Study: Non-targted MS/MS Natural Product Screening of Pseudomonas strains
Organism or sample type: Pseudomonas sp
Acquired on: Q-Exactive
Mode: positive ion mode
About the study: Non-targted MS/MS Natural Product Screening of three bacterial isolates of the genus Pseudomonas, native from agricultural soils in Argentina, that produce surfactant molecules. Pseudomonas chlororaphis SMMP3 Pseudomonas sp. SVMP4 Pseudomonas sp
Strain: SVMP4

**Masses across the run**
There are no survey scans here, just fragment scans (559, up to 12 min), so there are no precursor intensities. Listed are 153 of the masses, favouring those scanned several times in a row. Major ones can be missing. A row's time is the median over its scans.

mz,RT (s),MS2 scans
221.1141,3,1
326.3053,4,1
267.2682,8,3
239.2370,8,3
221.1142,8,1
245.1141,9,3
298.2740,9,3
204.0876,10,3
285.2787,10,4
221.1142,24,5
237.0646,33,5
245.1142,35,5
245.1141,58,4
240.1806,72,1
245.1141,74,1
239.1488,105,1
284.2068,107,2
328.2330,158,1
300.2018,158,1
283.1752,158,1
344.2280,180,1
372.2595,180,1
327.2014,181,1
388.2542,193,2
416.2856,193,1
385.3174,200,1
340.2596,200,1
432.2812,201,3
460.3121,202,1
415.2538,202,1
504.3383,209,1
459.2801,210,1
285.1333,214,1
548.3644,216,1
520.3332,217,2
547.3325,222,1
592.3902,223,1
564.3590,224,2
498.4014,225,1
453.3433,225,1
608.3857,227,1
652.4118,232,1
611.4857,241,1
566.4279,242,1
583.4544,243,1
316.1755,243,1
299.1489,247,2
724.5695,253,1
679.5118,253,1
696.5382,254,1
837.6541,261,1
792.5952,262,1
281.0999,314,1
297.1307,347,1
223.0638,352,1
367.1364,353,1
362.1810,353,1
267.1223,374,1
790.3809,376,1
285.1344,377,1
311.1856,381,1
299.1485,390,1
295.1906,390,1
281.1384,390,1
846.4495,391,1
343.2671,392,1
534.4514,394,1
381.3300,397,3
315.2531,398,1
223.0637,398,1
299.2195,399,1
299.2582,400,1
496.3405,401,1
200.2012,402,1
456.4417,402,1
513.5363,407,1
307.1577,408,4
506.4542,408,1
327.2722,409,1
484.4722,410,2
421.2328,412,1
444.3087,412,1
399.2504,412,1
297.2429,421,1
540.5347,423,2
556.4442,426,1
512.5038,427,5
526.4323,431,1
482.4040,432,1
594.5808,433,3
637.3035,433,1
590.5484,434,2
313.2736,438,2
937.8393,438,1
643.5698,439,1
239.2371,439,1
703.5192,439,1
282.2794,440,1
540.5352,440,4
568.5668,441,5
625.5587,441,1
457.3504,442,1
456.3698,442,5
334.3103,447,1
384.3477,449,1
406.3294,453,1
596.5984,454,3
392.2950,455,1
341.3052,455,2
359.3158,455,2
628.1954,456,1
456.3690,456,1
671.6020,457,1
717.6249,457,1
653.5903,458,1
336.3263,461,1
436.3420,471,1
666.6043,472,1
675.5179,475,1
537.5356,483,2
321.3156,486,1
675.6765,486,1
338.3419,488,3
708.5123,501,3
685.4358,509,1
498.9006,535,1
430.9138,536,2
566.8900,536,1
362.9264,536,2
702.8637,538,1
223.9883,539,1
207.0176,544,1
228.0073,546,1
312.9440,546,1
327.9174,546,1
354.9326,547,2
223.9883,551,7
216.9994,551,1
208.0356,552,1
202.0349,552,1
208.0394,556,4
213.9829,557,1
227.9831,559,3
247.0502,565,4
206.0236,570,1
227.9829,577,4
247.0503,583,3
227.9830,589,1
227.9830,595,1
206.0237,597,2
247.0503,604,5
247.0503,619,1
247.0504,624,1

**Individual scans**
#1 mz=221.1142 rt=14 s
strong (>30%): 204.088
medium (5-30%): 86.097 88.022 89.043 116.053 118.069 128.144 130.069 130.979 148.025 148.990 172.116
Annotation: Tentatively amino N,N-dibutylcarbamodithioate, CCCCN(CCCC)C(=S)SN (C9H20N2S2, [M+H]+). (p = 0.59).
Ranked candidates for C9H20N2S2 [M+H]+:
  amino N,N-dibutylcarbamodithioate, CCCCN(CCCC)C(=S)SN (59%)
  something else (41%)
Peaks:
  86.097 C5H12N+
  88.022 C3H6NS+
  89.043 C4H9S+
  116.053 C5H10NS+
  118.069 C5H12NS+
  128.144 C8H18N+
  130.069 C6H12NS+
  148.025 C5H10NS2+
  172.116 C9H18NS+
  204.088 C9H18NS2+

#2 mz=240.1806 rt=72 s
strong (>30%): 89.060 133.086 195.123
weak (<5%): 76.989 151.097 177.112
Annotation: Likely 3,6,9,12-Tetraoxatetradecan-1-ol, CCOCCOCCOCCOCCO (C10H22O5, [M+NH4]+). (p = 0.72). Class: Organooxygen compounds.
Ranked candidates for C10H22O5 [M+NH4]+:
  3,6,9,12-Tetraoxatetradecan-1-ol, CCOCCOCCOCCOCCO (72%)
  something else (28%)
Peaks:
  89.060 C4H9O2+
  151.097 C6H15O4+
  177.112 C8H17O4+
  195.123 C8H19O5+

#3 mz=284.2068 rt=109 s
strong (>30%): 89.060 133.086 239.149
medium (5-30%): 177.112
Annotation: Tentatively 3,6,9,12,15-Pentaoxaheptadecan-1-ol, CCOCCOCCOCCOCCOCCO (C12H26O6, [M+NH4]+). (p = 0.55). Class: Organooxygen compounds.
Ranked candidates for C12H26O6 [M+NH4]+:
  3,6,9,12,15-Pentaoxaheptadecan-1-ol, CCOCCOCCOCCOCCOCCO (55%)
  something else (45%)
Peaks:
  89.060 C4H9O2+
  133.086 C6H13O3+
  239.149 C10H23O6+

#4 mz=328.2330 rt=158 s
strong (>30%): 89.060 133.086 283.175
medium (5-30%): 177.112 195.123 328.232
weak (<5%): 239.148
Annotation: Tentatively CCOCCOCCOCCOCCOCCOCCO (C14H30O7, [M+NH4]+). (p = 0.63). Class: Organooxygen compounds.
Ranked candidates for C14H30O7 [M+NH4]+:
  CCOCCOCCOCCOCCOCCOCCO (63%)
  something else (37%)
Peaks:
  89.060 C4H9O2+
  133.086 C6H13O3+
  177.112 C8H17O4+
  195.123 C8H19O5+
  283.175 C12H27O7+
  328.232 C14H34NO7+ precursor

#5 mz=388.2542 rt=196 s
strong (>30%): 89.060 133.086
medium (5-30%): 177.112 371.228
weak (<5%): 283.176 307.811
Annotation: Best structure, with high confidence: Octaethylene glycol, OCCOCCOCCOCCOCCOCCOCCOCCO (C16H34O9, [M+NH4]+). (p = 0.90). Class: Organooxygen compounds.
Ranked candidates for C16H34O9 [M+NH4]+:
  Octaethylene glycol, OCCOCCOCCOCCOCCOCCOCCOCCO (90%)
  something else (10%)
Peaks:
  89.060 C4H9O2+
  133.086 C6H13O3+
  177.112 C8H17O4+
  283.176 C12H27O7+
  371.228 C16H35O9+

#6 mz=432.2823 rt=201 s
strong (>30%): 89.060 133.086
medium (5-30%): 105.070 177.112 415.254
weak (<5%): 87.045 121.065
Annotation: Likely Nonaethylene glycol, OCCOCCOCCOCCOCCOCCOCCOCCOCCO (C18H38O10, [M+NH4]+). (p = 0.88). Class: Organooxygen compounds.
Ranked candidates for C18H38O10 [M+NH4]+:
  Nonaethylene glycol, OCCOCCOCCOCCOCCOCCOCCOCCOCCO (88%)
  something else (12%)
Peaks:
  87.045 C4H7O2+
  89.060 C4H9O2+
  105.070 C8H9+
  121.065 C8H9O+
  133.086 C6H13O3+
  177.112 C8H17O4+
  415.254 C18H39O10+

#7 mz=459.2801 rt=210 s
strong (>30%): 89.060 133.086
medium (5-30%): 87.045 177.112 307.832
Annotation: Best structure, with high confidence: decaethylene glycol, OCCOCCOCCOCCOCCOCCOCCOCCOCCOCCO (C20H42O11, [M+H]+). (p = 0.91). Class: Organooxygen compounds.
Ranked candidates for C20H42O11 [M+H]+:
  decaethylene glycol, OCCOCCOCCOCCOCCOCCOCCOCCOCCOCCO (91%)
  something else (9%)
Peaks:
  87.045 C4H7O2+
  89.060 C4H9O2+
  133.086 C6H13O3+
  177.112 C8H17O4+

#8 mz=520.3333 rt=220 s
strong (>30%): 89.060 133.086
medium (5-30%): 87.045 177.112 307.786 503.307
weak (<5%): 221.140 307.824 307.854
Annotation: Neutral formula C22H46O12 ([M+NH4]+); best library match undecaethylene glycol, SMILES OCCOCCOCCOCCOCCOCCOCCOCCOCCOCCOCCO. A positional isomer or stereoisomer could give the same spectrum. (Organic oxygen compounds > Organooxygen compounds).
Peaks:
  87.045 C4H7O2+
  89.060 C4H9O2+
  133.086 C6H13O3+
  177.112 C8H17O4+
  221.140 C10H21O5+
  503.307 C22H47O12+

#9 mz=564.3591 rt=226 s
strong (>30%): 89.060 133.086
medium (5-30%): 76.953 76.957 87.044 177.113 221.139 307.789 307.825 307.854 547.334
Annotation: C24H50O13, [M+NH4]+: dodecaethylene glycol or an isomer (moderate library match). OCCOCCOCCOCCOCCOCCOCCOCCOCCOCCOCCOCCO. (Organic oxygen compounds > Organooxygen compounds).
Peaks:
  87.044 C4H7O2+
  89.060 C4H9O2+
  133.086 C6H13O3+
  177.113 C8H17O4+
  221.139 C10H21O5+
  547.334 C24H51O13+

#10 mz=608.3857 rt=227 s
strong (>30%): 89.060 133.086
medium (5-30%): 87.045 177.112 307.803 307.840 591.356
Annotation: Best structure, with high confidence: HO-PEG13-OH, OCCOCCOCCOCCOCCOCCOCCOCCOCCOCCOCCOCCOCCO (C26H54O14, [M+NH4]+). (p = 0.95). Class: Organooxygen compounds.
Ranked candidates for C26H54O14 [M+NH4]+:
  HO-PEG13-OH, OCCOCCOCCOCCOCCOCCOCCOCCOCCOCCOCCOCCOCCO (95%)
  something else (5%)
Peaks:
  87.045 C4H7O2+
  89.060 C4H9O2+
  133.086 C6H13O3+

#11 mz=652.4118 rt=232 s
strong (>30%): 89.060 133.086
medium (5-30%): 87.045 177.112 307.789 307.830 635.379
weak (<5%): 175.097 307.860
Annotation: Likely HO-PEG14-OH, OCCOCCOCCOCCOCCOCCOCCOCCOCCOCCOCCOCCOCCOCCO (C28H58O15, [M+NH4]+). (p = 0.84). Class: Organooxygen compounds.
Ranked candidates for C28H58O15 [M+NH4]+:
  HO-PEG14-OH, OCCOCCOCCOCCOCCOCCOCCOCCOCCOCCOCCOCCOCCOCCO (84%)
  something else (16%)
Peaks:
  87.045 C4H7O2+
  89.060 C4H9O2+
  133.086 C6H13O3+
  175.097 C8H15O4+
  177.112 C8H17O4+

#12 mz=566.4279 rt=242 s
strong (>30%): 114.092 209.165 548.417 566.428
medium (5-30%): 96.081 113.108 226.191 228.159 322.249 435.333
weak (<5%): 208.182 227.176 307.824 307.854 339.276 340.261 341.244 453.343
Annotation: Tentatively O=C1CCCCCNC(=O)CCCCCNC(=O)CCCCCNC(=O)CCCCCNC(=O)CCCCCN1 (C30H55N5O5, [M+H]+). (p = 0.58).
Ranked candidates for C30H55N5O5 [M+H]+:
  O=C1CCCCCNC(=O)CCCCCNC(=O)CCCCCNC(=O)CCCCCNC(=O)CCCCCN1 (58%)
  something else (42%)
Peaks:
  96.081 C6H10N+
  113.108 C6H13N2+
  114.092 C6H12NO+
  208.182 C12H22N3+
  209.165 C12H21N2O+
  226.191 C12H24N3O+
  227.176 C12H23N2O2+
  228.159 C12H22NO3+
  322.249 C18H32N3O2+
  339.276 C18H35N4O2+
  340.261 C18H34N3O3+
  341.244 C18H33N2O4+
  435.333 C24H43N4O3+
  548.417 C30H54N5O4+
  566.428 C30H56N5O5+ precursor

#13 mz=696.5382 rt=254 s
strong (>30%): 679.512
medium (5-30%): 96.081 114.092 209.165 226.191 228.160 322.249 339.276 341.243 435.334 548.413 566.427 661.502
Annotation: Tentatively O=C1CCCCCNC(=O)CCCCCNC(=O)CCCCCNC(=O)CCCCCNC(=O)CCCCCNC(=O)CCCCCN1 (C36H66N6O6, [M+NH4]+). (p = 0.58).
Ranked candidates for C36H66N6O6 [M+NH4]+:
  O=C1CCCCCNC(=O)CCCCCNC(=O)CCCCCNC(=O)CCCCCNC(=O)CCCCCNC(=O)CCCCCN1 (58%)
  something else (42%)
Peaks:
  96.081 C6H10N+
  114.092 C6H12NO+
  209.165 C12H21N2O+
  228.160 C12H22NO3+
  339.276 C18H35N4O2+
  435.334 C24H43N4O3+
  548.413 C25H54N7O6+
  566.427 C30H56N5O5+
  661.502 C36H65N6O5+
  679.512 C36H67N6O6+

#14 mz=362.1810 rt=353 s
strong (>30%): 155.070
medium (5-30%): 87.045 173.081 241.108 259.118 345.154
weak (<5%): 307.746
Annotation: Tentatively CC1CC(=O)OC(C)CC(=O)OC(C)CC(=O)OC(C)CC(=O)O1 (C16H24O8, [M+NH4]+). (p = 0.60).
Ranked candidates for C16H24O8 [M+NH4]+:
  CC1CC(=O)OC(C)CC(=O)OC(C)CC(=O)OC(C)CC(=O)O1 (60%)
  something else (40%)
Peaks:
  87.045 C4H7O2+
  155.070 C8H11O3+
  173.081 C8H13O4+
  241.108 C12H17O5+
  259.118 C12H19O6+
  345.154 C16H25O8+

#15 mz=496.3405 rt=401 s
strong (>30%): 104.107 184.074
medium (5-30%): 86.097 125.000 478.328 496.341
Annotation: [M+H]+ of LPC 16:0, C24H50NO7P (rule-based lipid annotation). The spectrum gives chain length, not branching or attachment site.
Peaks:
  86.097 C5H12N+
  104.107 C5H14NO+
  125.000 C2H6O4P+
  184.074 C5H15NO4P+
  496.341 C24H51NO7P+ precursor

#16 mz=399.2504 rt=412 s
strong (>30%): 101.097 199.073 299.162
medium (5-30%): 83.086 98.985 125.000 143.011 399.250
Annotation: Level 2: Tri(butoxyethyl)phosphate | C18H39O7P | [M+H]+ | CCCCOCCOP(=O)(OCCOCCCC)OCCOCCCC. Class: Organic acids and derivatives > Organic phosphoric acids and derivatives.
Peaks:
  83.086 C6H11+
  98.985 H4O4P+
  101.097 C6H13O+
  125.000 C2H6O4P+
  143.011 C2H8O5P+
  199.073 C6H16O5P+
  299.162 C12H28O6P+
  399.250 C18H40O7P+ precursor

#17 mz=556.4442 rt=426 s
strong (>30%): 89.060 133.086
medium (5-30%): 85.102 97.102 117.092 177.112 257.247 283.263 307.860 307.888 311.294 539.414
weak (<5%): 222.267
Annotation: [M+NH4]+ of C28H58O9; a weak lead is Octaethylene glycol monododecyl ether, CCCCCCCCCCCCOCCOCCOCCOCCOCCOCCOCCOCCO or something close to it. (p = 0.56). Class: Organooxygen compounds.
Peaks:
  85.102 C6H13+
  89.060 C4H9O2+
  97.102 C7H13+
  117.092 C6H13O2+
  133.086 C6H13O3+
  177.112 C8H17O4+
  257.247 C16H33O2+

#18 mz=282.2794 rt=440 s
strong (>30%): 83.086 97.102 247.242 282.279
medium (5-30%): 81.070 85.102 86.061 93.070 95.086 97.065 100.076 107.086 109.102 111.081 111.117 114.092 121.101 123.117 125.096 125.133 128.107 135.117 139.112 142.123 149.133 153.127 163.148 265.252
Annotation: Tentatively the lipid FA 18:1 amide (C18H35NO, [M+H]+). (p = 0.52).
Peaks:
  81.070 C6H9+
  83.086 C6H11+
  85.102 C6H13+
  86.061 C4H8NO+
  93.070 C7H9+
  95.086 C7H11+
  97.065 C6H9O+
  97.102 C7H13+
  100.076 C5H10NO+
  107.086 C8H11+
  109.102 C8H13+
  111.081 C7H11O+
  111.117 C8H15+
  114.092 C6H12NO+
  121.101 C9H13+
  123.117 C9H15+
  125.096 C8H13O+
  125.133 C9H17+
  128.107 C7H14NO+
  135.117 C10H15+
  139.112 C9H15O+
  142.123 C8H16NO+
  149.133 C11H17+
  247.242 C18H31+
  282.279 C18H36NO+ precursor

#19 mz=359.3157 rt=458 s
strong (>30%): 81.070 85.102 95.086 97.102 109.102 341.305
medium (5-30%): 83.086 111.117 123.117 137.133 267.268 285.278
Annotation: C21H42O4, [M+H]+: MG 18:0 or an isomer (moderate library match). The spectrum gives chain length, not branching or attachment site. (monoacylglycerol).
Peaks:
  81.070 C6H9+
  83.086 C6H11+
  85.102 C6H13+
  95.086 C7H11+
  97.102 C7H13+
  109.102 C8H13+
  111.117 C8H15+
  123.117 C9H15+
  137.133 C10H17+
  267.268 C18H35O+
  341.305 C21H41O3+

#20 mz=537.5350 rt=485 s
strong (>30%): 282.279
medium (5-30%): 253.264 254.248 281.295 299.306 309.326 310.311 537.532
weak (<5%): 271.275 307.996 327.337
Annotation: [M+H]+ of C34H68N2O2; a weak lead is N-[2-(hexadecanoylamino)ethyl]hexadecanamide, CCCCCCCCCCCCCCCC(=O)NCCNC(=O)CCCCCCCCCCCCCCC or something close to it. (p = 0.57). Class: Fatty Acyls.
Peaks:
  253.264 C16H33N2+
  254.248 C16H32NO+
  271.275 C16H35N2O+
  281.295 C18H37N2+
  282.279 C18H36NO+
  299.306 C18H39N2O+
  310.311 C20H40NO+
  327.337 C20H43N2O+
  537.532 C34H69N2O2+ precursor

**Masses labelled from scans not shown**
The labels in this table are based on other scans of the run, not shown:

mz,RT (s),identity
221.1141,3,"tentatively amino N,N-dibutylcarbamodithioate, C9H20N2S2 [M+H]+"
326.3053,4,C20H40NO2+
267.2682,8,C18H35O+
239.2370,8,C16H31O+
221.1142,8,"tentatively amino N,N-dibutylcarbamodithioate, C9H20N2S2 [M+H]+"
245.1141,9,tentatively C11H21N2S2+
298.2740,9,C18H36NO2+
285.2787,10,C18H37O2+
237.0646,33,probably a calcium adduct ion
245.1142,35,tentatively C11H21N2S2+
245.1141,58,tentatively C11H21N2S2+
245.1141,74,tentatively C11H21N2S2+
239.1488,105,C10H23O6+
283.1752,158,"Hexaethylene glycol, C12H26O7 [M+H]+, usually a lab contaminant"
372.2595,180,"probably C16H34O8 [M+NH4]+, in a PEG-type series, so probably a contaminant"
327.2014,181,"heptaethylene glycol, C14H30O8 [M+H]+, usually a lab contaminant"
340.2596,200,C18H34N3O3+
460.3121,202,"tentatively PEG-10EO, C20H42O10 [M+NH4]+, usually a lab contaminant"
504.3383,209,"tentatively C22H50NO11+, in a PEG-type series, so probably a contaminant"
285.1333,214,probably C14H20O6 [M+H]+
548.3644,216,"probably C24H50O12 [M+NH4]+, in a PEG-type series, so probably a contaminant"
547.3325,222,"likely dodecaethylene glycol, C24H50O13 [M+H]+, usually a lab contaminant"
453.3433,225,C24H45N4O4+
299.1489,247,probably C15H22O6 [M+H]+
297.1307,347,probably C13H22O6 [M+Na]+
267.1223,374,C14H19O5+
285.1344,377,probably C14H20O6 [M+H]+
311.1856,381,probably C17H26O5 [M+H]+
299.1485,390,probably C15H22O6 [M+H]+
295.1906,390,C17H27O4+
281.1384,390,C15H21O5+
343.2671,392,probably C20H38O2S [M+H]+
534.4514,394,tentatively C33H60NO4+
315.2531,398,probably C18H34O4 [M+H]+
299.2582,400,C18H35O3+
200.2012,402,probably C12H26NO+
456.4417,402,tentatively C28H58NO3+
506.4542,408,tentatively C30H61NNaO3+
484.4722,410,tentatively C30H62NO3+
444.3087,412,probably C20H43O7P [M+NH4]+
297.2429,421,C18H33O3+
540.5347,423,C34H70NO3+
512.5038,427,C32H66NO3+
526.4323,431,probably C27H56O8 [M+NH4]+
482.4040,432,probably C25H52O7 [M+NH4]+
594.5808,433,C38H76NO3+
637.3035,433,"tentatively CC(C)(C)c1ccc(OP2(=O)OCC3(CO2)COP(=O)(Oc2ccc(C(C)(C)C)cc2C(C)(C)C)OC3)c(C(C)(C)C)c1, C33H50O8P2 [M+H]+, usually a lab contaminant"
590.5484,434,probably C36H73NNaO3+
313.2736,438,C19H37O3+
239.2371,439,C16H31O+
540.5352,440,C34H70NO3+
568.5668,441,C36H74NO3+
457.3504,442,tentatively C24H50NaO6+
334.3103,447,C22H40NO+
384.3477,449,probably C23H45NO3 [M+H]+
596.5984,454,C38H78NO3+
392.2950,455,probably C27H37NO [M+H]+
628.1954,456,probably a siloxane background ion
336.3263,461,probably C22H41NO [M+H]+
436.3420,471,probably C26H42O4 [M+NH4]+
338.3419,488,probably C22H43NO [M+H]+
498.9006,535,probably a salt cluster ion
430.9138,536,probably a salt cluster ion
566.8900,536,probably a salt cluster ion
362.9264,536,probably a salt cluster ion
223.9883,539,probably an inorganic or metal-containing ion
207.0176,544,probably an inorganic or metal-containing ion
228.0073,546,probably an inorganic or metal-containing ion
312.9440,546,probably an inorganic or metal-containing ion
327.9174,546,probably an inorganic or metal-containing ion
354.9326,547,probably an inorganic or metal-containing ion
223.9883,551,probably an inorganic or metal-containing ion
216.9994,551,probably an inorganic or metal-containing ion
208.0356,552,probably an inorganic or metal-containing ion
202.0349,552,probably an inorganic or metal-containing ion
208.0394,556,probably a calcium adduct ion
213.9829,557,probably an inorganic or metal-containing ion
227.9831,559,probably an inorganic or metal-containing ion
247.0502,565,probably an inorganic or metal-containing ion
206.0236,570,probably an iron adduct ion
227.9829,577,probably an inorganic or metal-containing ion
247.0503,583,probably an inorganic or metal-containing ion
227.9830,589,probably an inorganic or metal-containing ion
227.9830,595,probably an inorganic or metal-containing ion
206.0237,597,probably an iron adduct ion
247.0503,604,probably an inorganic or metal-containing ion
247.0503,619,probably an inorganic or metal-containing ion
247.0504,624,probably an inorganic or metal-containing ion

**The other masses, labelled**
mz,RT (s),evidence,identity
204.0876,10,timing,"probably [M+H-NH3]+ of the molecule that gives 221.1142 (tentatively amino N,N-dibutylcarbamodithioate)"
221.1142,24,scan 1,"tentatively amino N,N-dibutylcarbamodithioate, C9H20N2S2 [M+H]+"
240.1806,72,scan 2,"likely 3,6,9,12-Tetraoxatetradecan-1-ol, C10H22O5 [M+NH4]+, usually a lab contaminant"
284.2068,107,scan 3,"tentatively 3,6,9,12,15-Pentaoxaheptadecan-1-ol, C12H26O6 [M+NH4]+, usually a lab contaminant"
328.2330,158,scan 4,"tentatively CCOCCOCCOCCOCCOCCOCCO, C14H30O7 [M+NH4]+, usually a lab contaminant"
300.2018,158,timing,"probably [M+NH4]+ of the molecule that gives 283.1752 (Hexaethylene glycol), usually a lab contaminant"
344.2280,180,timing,"probably [M+NH4]+ of the molecule that gives 327.2014 (heptaethylene glycol), usually a lab contaminant"
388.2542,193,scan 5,"Octaethylene glycol, C16H34O9 [M+NH4]+, usually a lab contaminant"
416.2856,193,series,"probably an ethoxylated polymer, one of a series 44.026 Da apart in neutral mass"
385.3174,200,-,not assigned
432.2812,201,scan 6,"likely Nonaethylene glycol, C18H38O10 [M+NH4]+, usually a lab contaminant"
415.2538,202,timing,"probably [M+H]+ of the molecule that gives 432.2812 (likely Nonaethylene glycol), usually a lab contaminant"
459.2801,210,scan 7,"decaethylene glycol, C20H42O11 [M+H]+, usually a lab contaminant"
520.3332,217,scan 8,"putatively undecaethylene glycol, C22H46O12 [M+NH4]+, usually a lab contaminant"
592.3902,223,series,"probably an ethoxylated polymer, one of a series 44.026 Da apart in neutral mass"
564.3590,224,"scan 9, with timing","probably [M+NH4]+ of the molecule that gives 547.3325 (likely dodecaethylene glycol), usually a lab contaminant"
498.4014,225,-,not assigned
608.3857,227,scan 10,"HO-PEG13-OH, C26H54O14 [M+NH4]+, usually a lab contaminant"
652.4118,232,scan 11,"likely HO-PEG14-OH, C28H58O15 [M+NH4]+, usually a lab contaminant"
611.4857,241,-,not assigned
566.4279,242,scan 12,"tentatively O=C1CCCCCNC(=O)CCCCCNC(=O)CCCCCNC(=O)CCCCCNC(=O)CCCCCN1, C30H55N5O5 [M+H]+, usually a lab contaminant"
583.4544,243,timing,"probably [M+NH4]+ of the molecule that gives 566.4279 (C30H55N5O5), usually a lab contaminant"
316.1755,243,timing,probably [M+NH4]+ of the molecule that gives 299.1489 (C15H22O6)
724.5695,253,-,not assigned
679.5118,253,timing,"probably [M+H]+ of the molecule that gives 696.5382 (C36H66N6O6), usually a lab contaminant"
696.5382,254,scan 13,"tentatively O=C1CCCCCNC(=O)CCCCCNC(=O)CCCCCNC(=O)CCCCCNC(=O)CCCCCNC(=O)CCCCCN1, C36H66N6O6 [M+NH4]+, usually a lab contaminant"
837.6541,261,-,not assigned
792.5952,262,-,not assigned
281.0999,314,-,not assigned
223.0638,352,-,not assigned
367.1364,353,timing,probably [M+Na]+ of the molecule that gives 362.1810 (tentatively CC1CC(=O)OC(C)CC(=O)OC(C)CC(=O)OC(C)CC(=O)O1)
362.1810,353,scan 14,"tentatively CC1CC(=O)OC(C)CC(=O)OC(C)CC(=O)OC(C)CC(=O)O1, C16H24O8 [M+NH4]+"
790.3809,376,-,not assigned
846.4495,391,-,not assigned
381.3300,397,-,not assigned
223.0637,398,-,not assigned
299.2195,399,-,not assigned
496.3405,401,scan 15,"LPC 16:0, C24H50NO7P [M+H]+"
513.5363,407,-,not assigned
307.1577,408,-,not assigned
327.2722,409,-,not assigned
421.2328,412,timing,"probably [M+Na]+ of the molecule that gives 399.2504 (putatively Tri(butoxyethyl)phosphate), usually a lab contaminant"
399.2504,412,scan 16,"putatively Tri(butoxyethyl)phosphate, C18H39O7P [M+H]+, usually a lab contaminant"
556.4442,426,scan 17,"tentatively Octaethylene glycol monododecyl ether or an isomer, C28H58O9 [M+NH4]+, usually a lab contaminant"
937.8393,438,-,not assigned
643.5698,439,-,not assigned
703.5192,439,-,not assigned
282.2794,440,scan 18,"tentatively FA 18:1 amide, C18H35NO [M+H]+, usually a lab contaminant"
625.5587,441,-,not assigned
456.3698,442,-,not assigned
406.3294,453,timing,probably [M+Na]+ of the molecule that gives 384.3477 (C23H45NO3)
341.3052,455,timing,probably [M+H-H2O]+ of the molecule that gives 359.3158 (tentatively MG 18:0 or an isomer)
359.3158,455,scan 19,"tentatively MG 18:0 or an isomer, C21H42O4 [M+H]+"
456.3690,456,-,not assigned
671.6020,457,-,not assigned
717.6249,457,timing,probably [2M+H]+ of the molecule that gives 359.3158 (tentatively MG 18:0 or an isomer)
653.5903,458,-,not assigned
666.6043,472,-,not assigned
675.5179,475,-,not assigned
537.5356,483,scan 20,"tentatively N-[2-(hexadecanoylamino)ethyl]hexadecanamide or an isomer, C34H68N2O2 [M+H]+, usually a lab contaminant"
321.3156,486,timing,probably [M+H-NH3]+ of the molecule that gives 338.3419 (C22H43NO)
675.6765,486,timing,probably [2M+H]+ of the molecule that gives 338.3419 (C22H43NO)
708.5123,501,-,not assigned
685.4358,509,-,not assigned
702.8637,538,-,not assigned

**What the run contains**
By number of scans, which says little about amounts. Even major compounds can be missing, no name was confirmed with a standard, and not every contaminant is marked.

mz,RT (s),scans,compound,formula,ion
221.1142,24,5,"tentatively amino N,N-dibutylcarbamodithioate",C9H20N2S2,[M+H]+
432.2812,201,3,"likely Nonaethylene glycol, usually a lab contaminant",C18H38O10,[M+NH4]+
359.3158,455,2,tentatively MG 18:0 or an isomer,C21H42O4,[M+H]+
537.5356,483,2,"tentatively N-[2-(hexadecanoylamino)ethyl]hexadecanamide or an isomer, usually a lab contaminant",C34H68N2O2,[M+H]+
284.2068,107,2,"tentatively 3,6,9,12,15-Pentaoxaheptadecan-1-ol, usually a lab contaminant",C12H26O6,[M+NH4]+
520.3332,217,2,"putatively undecaethylene glycol, usually a lab contaminant",C22H46O12,[M+NH4]+
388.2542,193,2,"Octaethylene glycol, usually a lab contaminant",C16H34O9,[M+NH4]+
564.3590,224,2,"likely dodecaethylene glycol, usually a lab contaminant",C24H50O13,probably [M+NH4]+
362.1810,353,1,tentatively CC1CC(=O)OC(C)CC(=O)OC(C)CC(=O)OC(C)CC(=O)O1,C16H24O8,[M+NH4]+
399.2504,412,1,"putatively Tri(butoxyethyl)phosphate, usually a lab contaminant",C18H39O7P,[M+H]+
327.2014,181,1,"heptaethylene glycol, usually a lab contaminant",C14H30O8,[M+H]+
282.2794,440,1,"tentatively FA 18:1 amide, usually a lab contaminant",C18H35NO,[M+H]+
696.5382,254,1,"tentatively O=C1CCCCCNC(=O)CCCCCNC(=O)CCCCCNC(=O)CCCCCNC(=O)CCCCCNC(=O)CCCCCN1, usually a lab contaminant",C36H66N6O6,[M+NH4]+
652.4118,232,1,"likely HO-PEG14-OH, usually a lab contaminant",C28H58O15,[M+NH4]+
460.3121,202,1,"tentatively PEG-10EO, usually a lab contaminant",C20H42O10,[M+NH4]+
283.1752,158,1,"Hexaethylene glycol, usually a lab contaminant",C12H26O7,[M+H]+
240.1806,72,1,"likely 3,6,9,12-Tetraoxatetradecan-1-ol, usually a lab contaminant",C10H22O5,[M+NH4]+
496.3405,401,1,LPC 16:0,C24H50NO7P,[M+H]+
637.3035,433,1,"tentatively CC(C)(C)c1ccc(OP2(=O)OCC3(CO2)COP(=O)(Oc2ccc(C(C)(C)C)cc2C(C)(C)C)OC3)c(C(C)(C)C)c1, usually a lab contaminant",C33H50O8P2,[M+H]+
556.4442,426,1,"tentatively Octaethylene glycol monododecyl ether or an isomer, usually a lab contaminant",C28H58O9,[M+NH4]+
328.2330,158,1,"tentatively CCOCCOCCOCCOCCOCCOCCO, usually a lab contaminant",C14H30O7,[M+NH4]+
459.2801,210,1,"decaethylene glycol, usually a lab contaminant",C20H42O11,[M+H]+
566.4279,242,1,"tentatively O=C1CCCCCNC(=O)CCCCCNC(=O)CCCCCNC(=O)CCCCCNC(=O)CCCCCN1, usually a lab contaminant",C30H55N5O5,[M+H]+
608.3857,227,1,"HO-PEG13-OH, usually a lab contaminant",C26H54O14,[M+NH4]+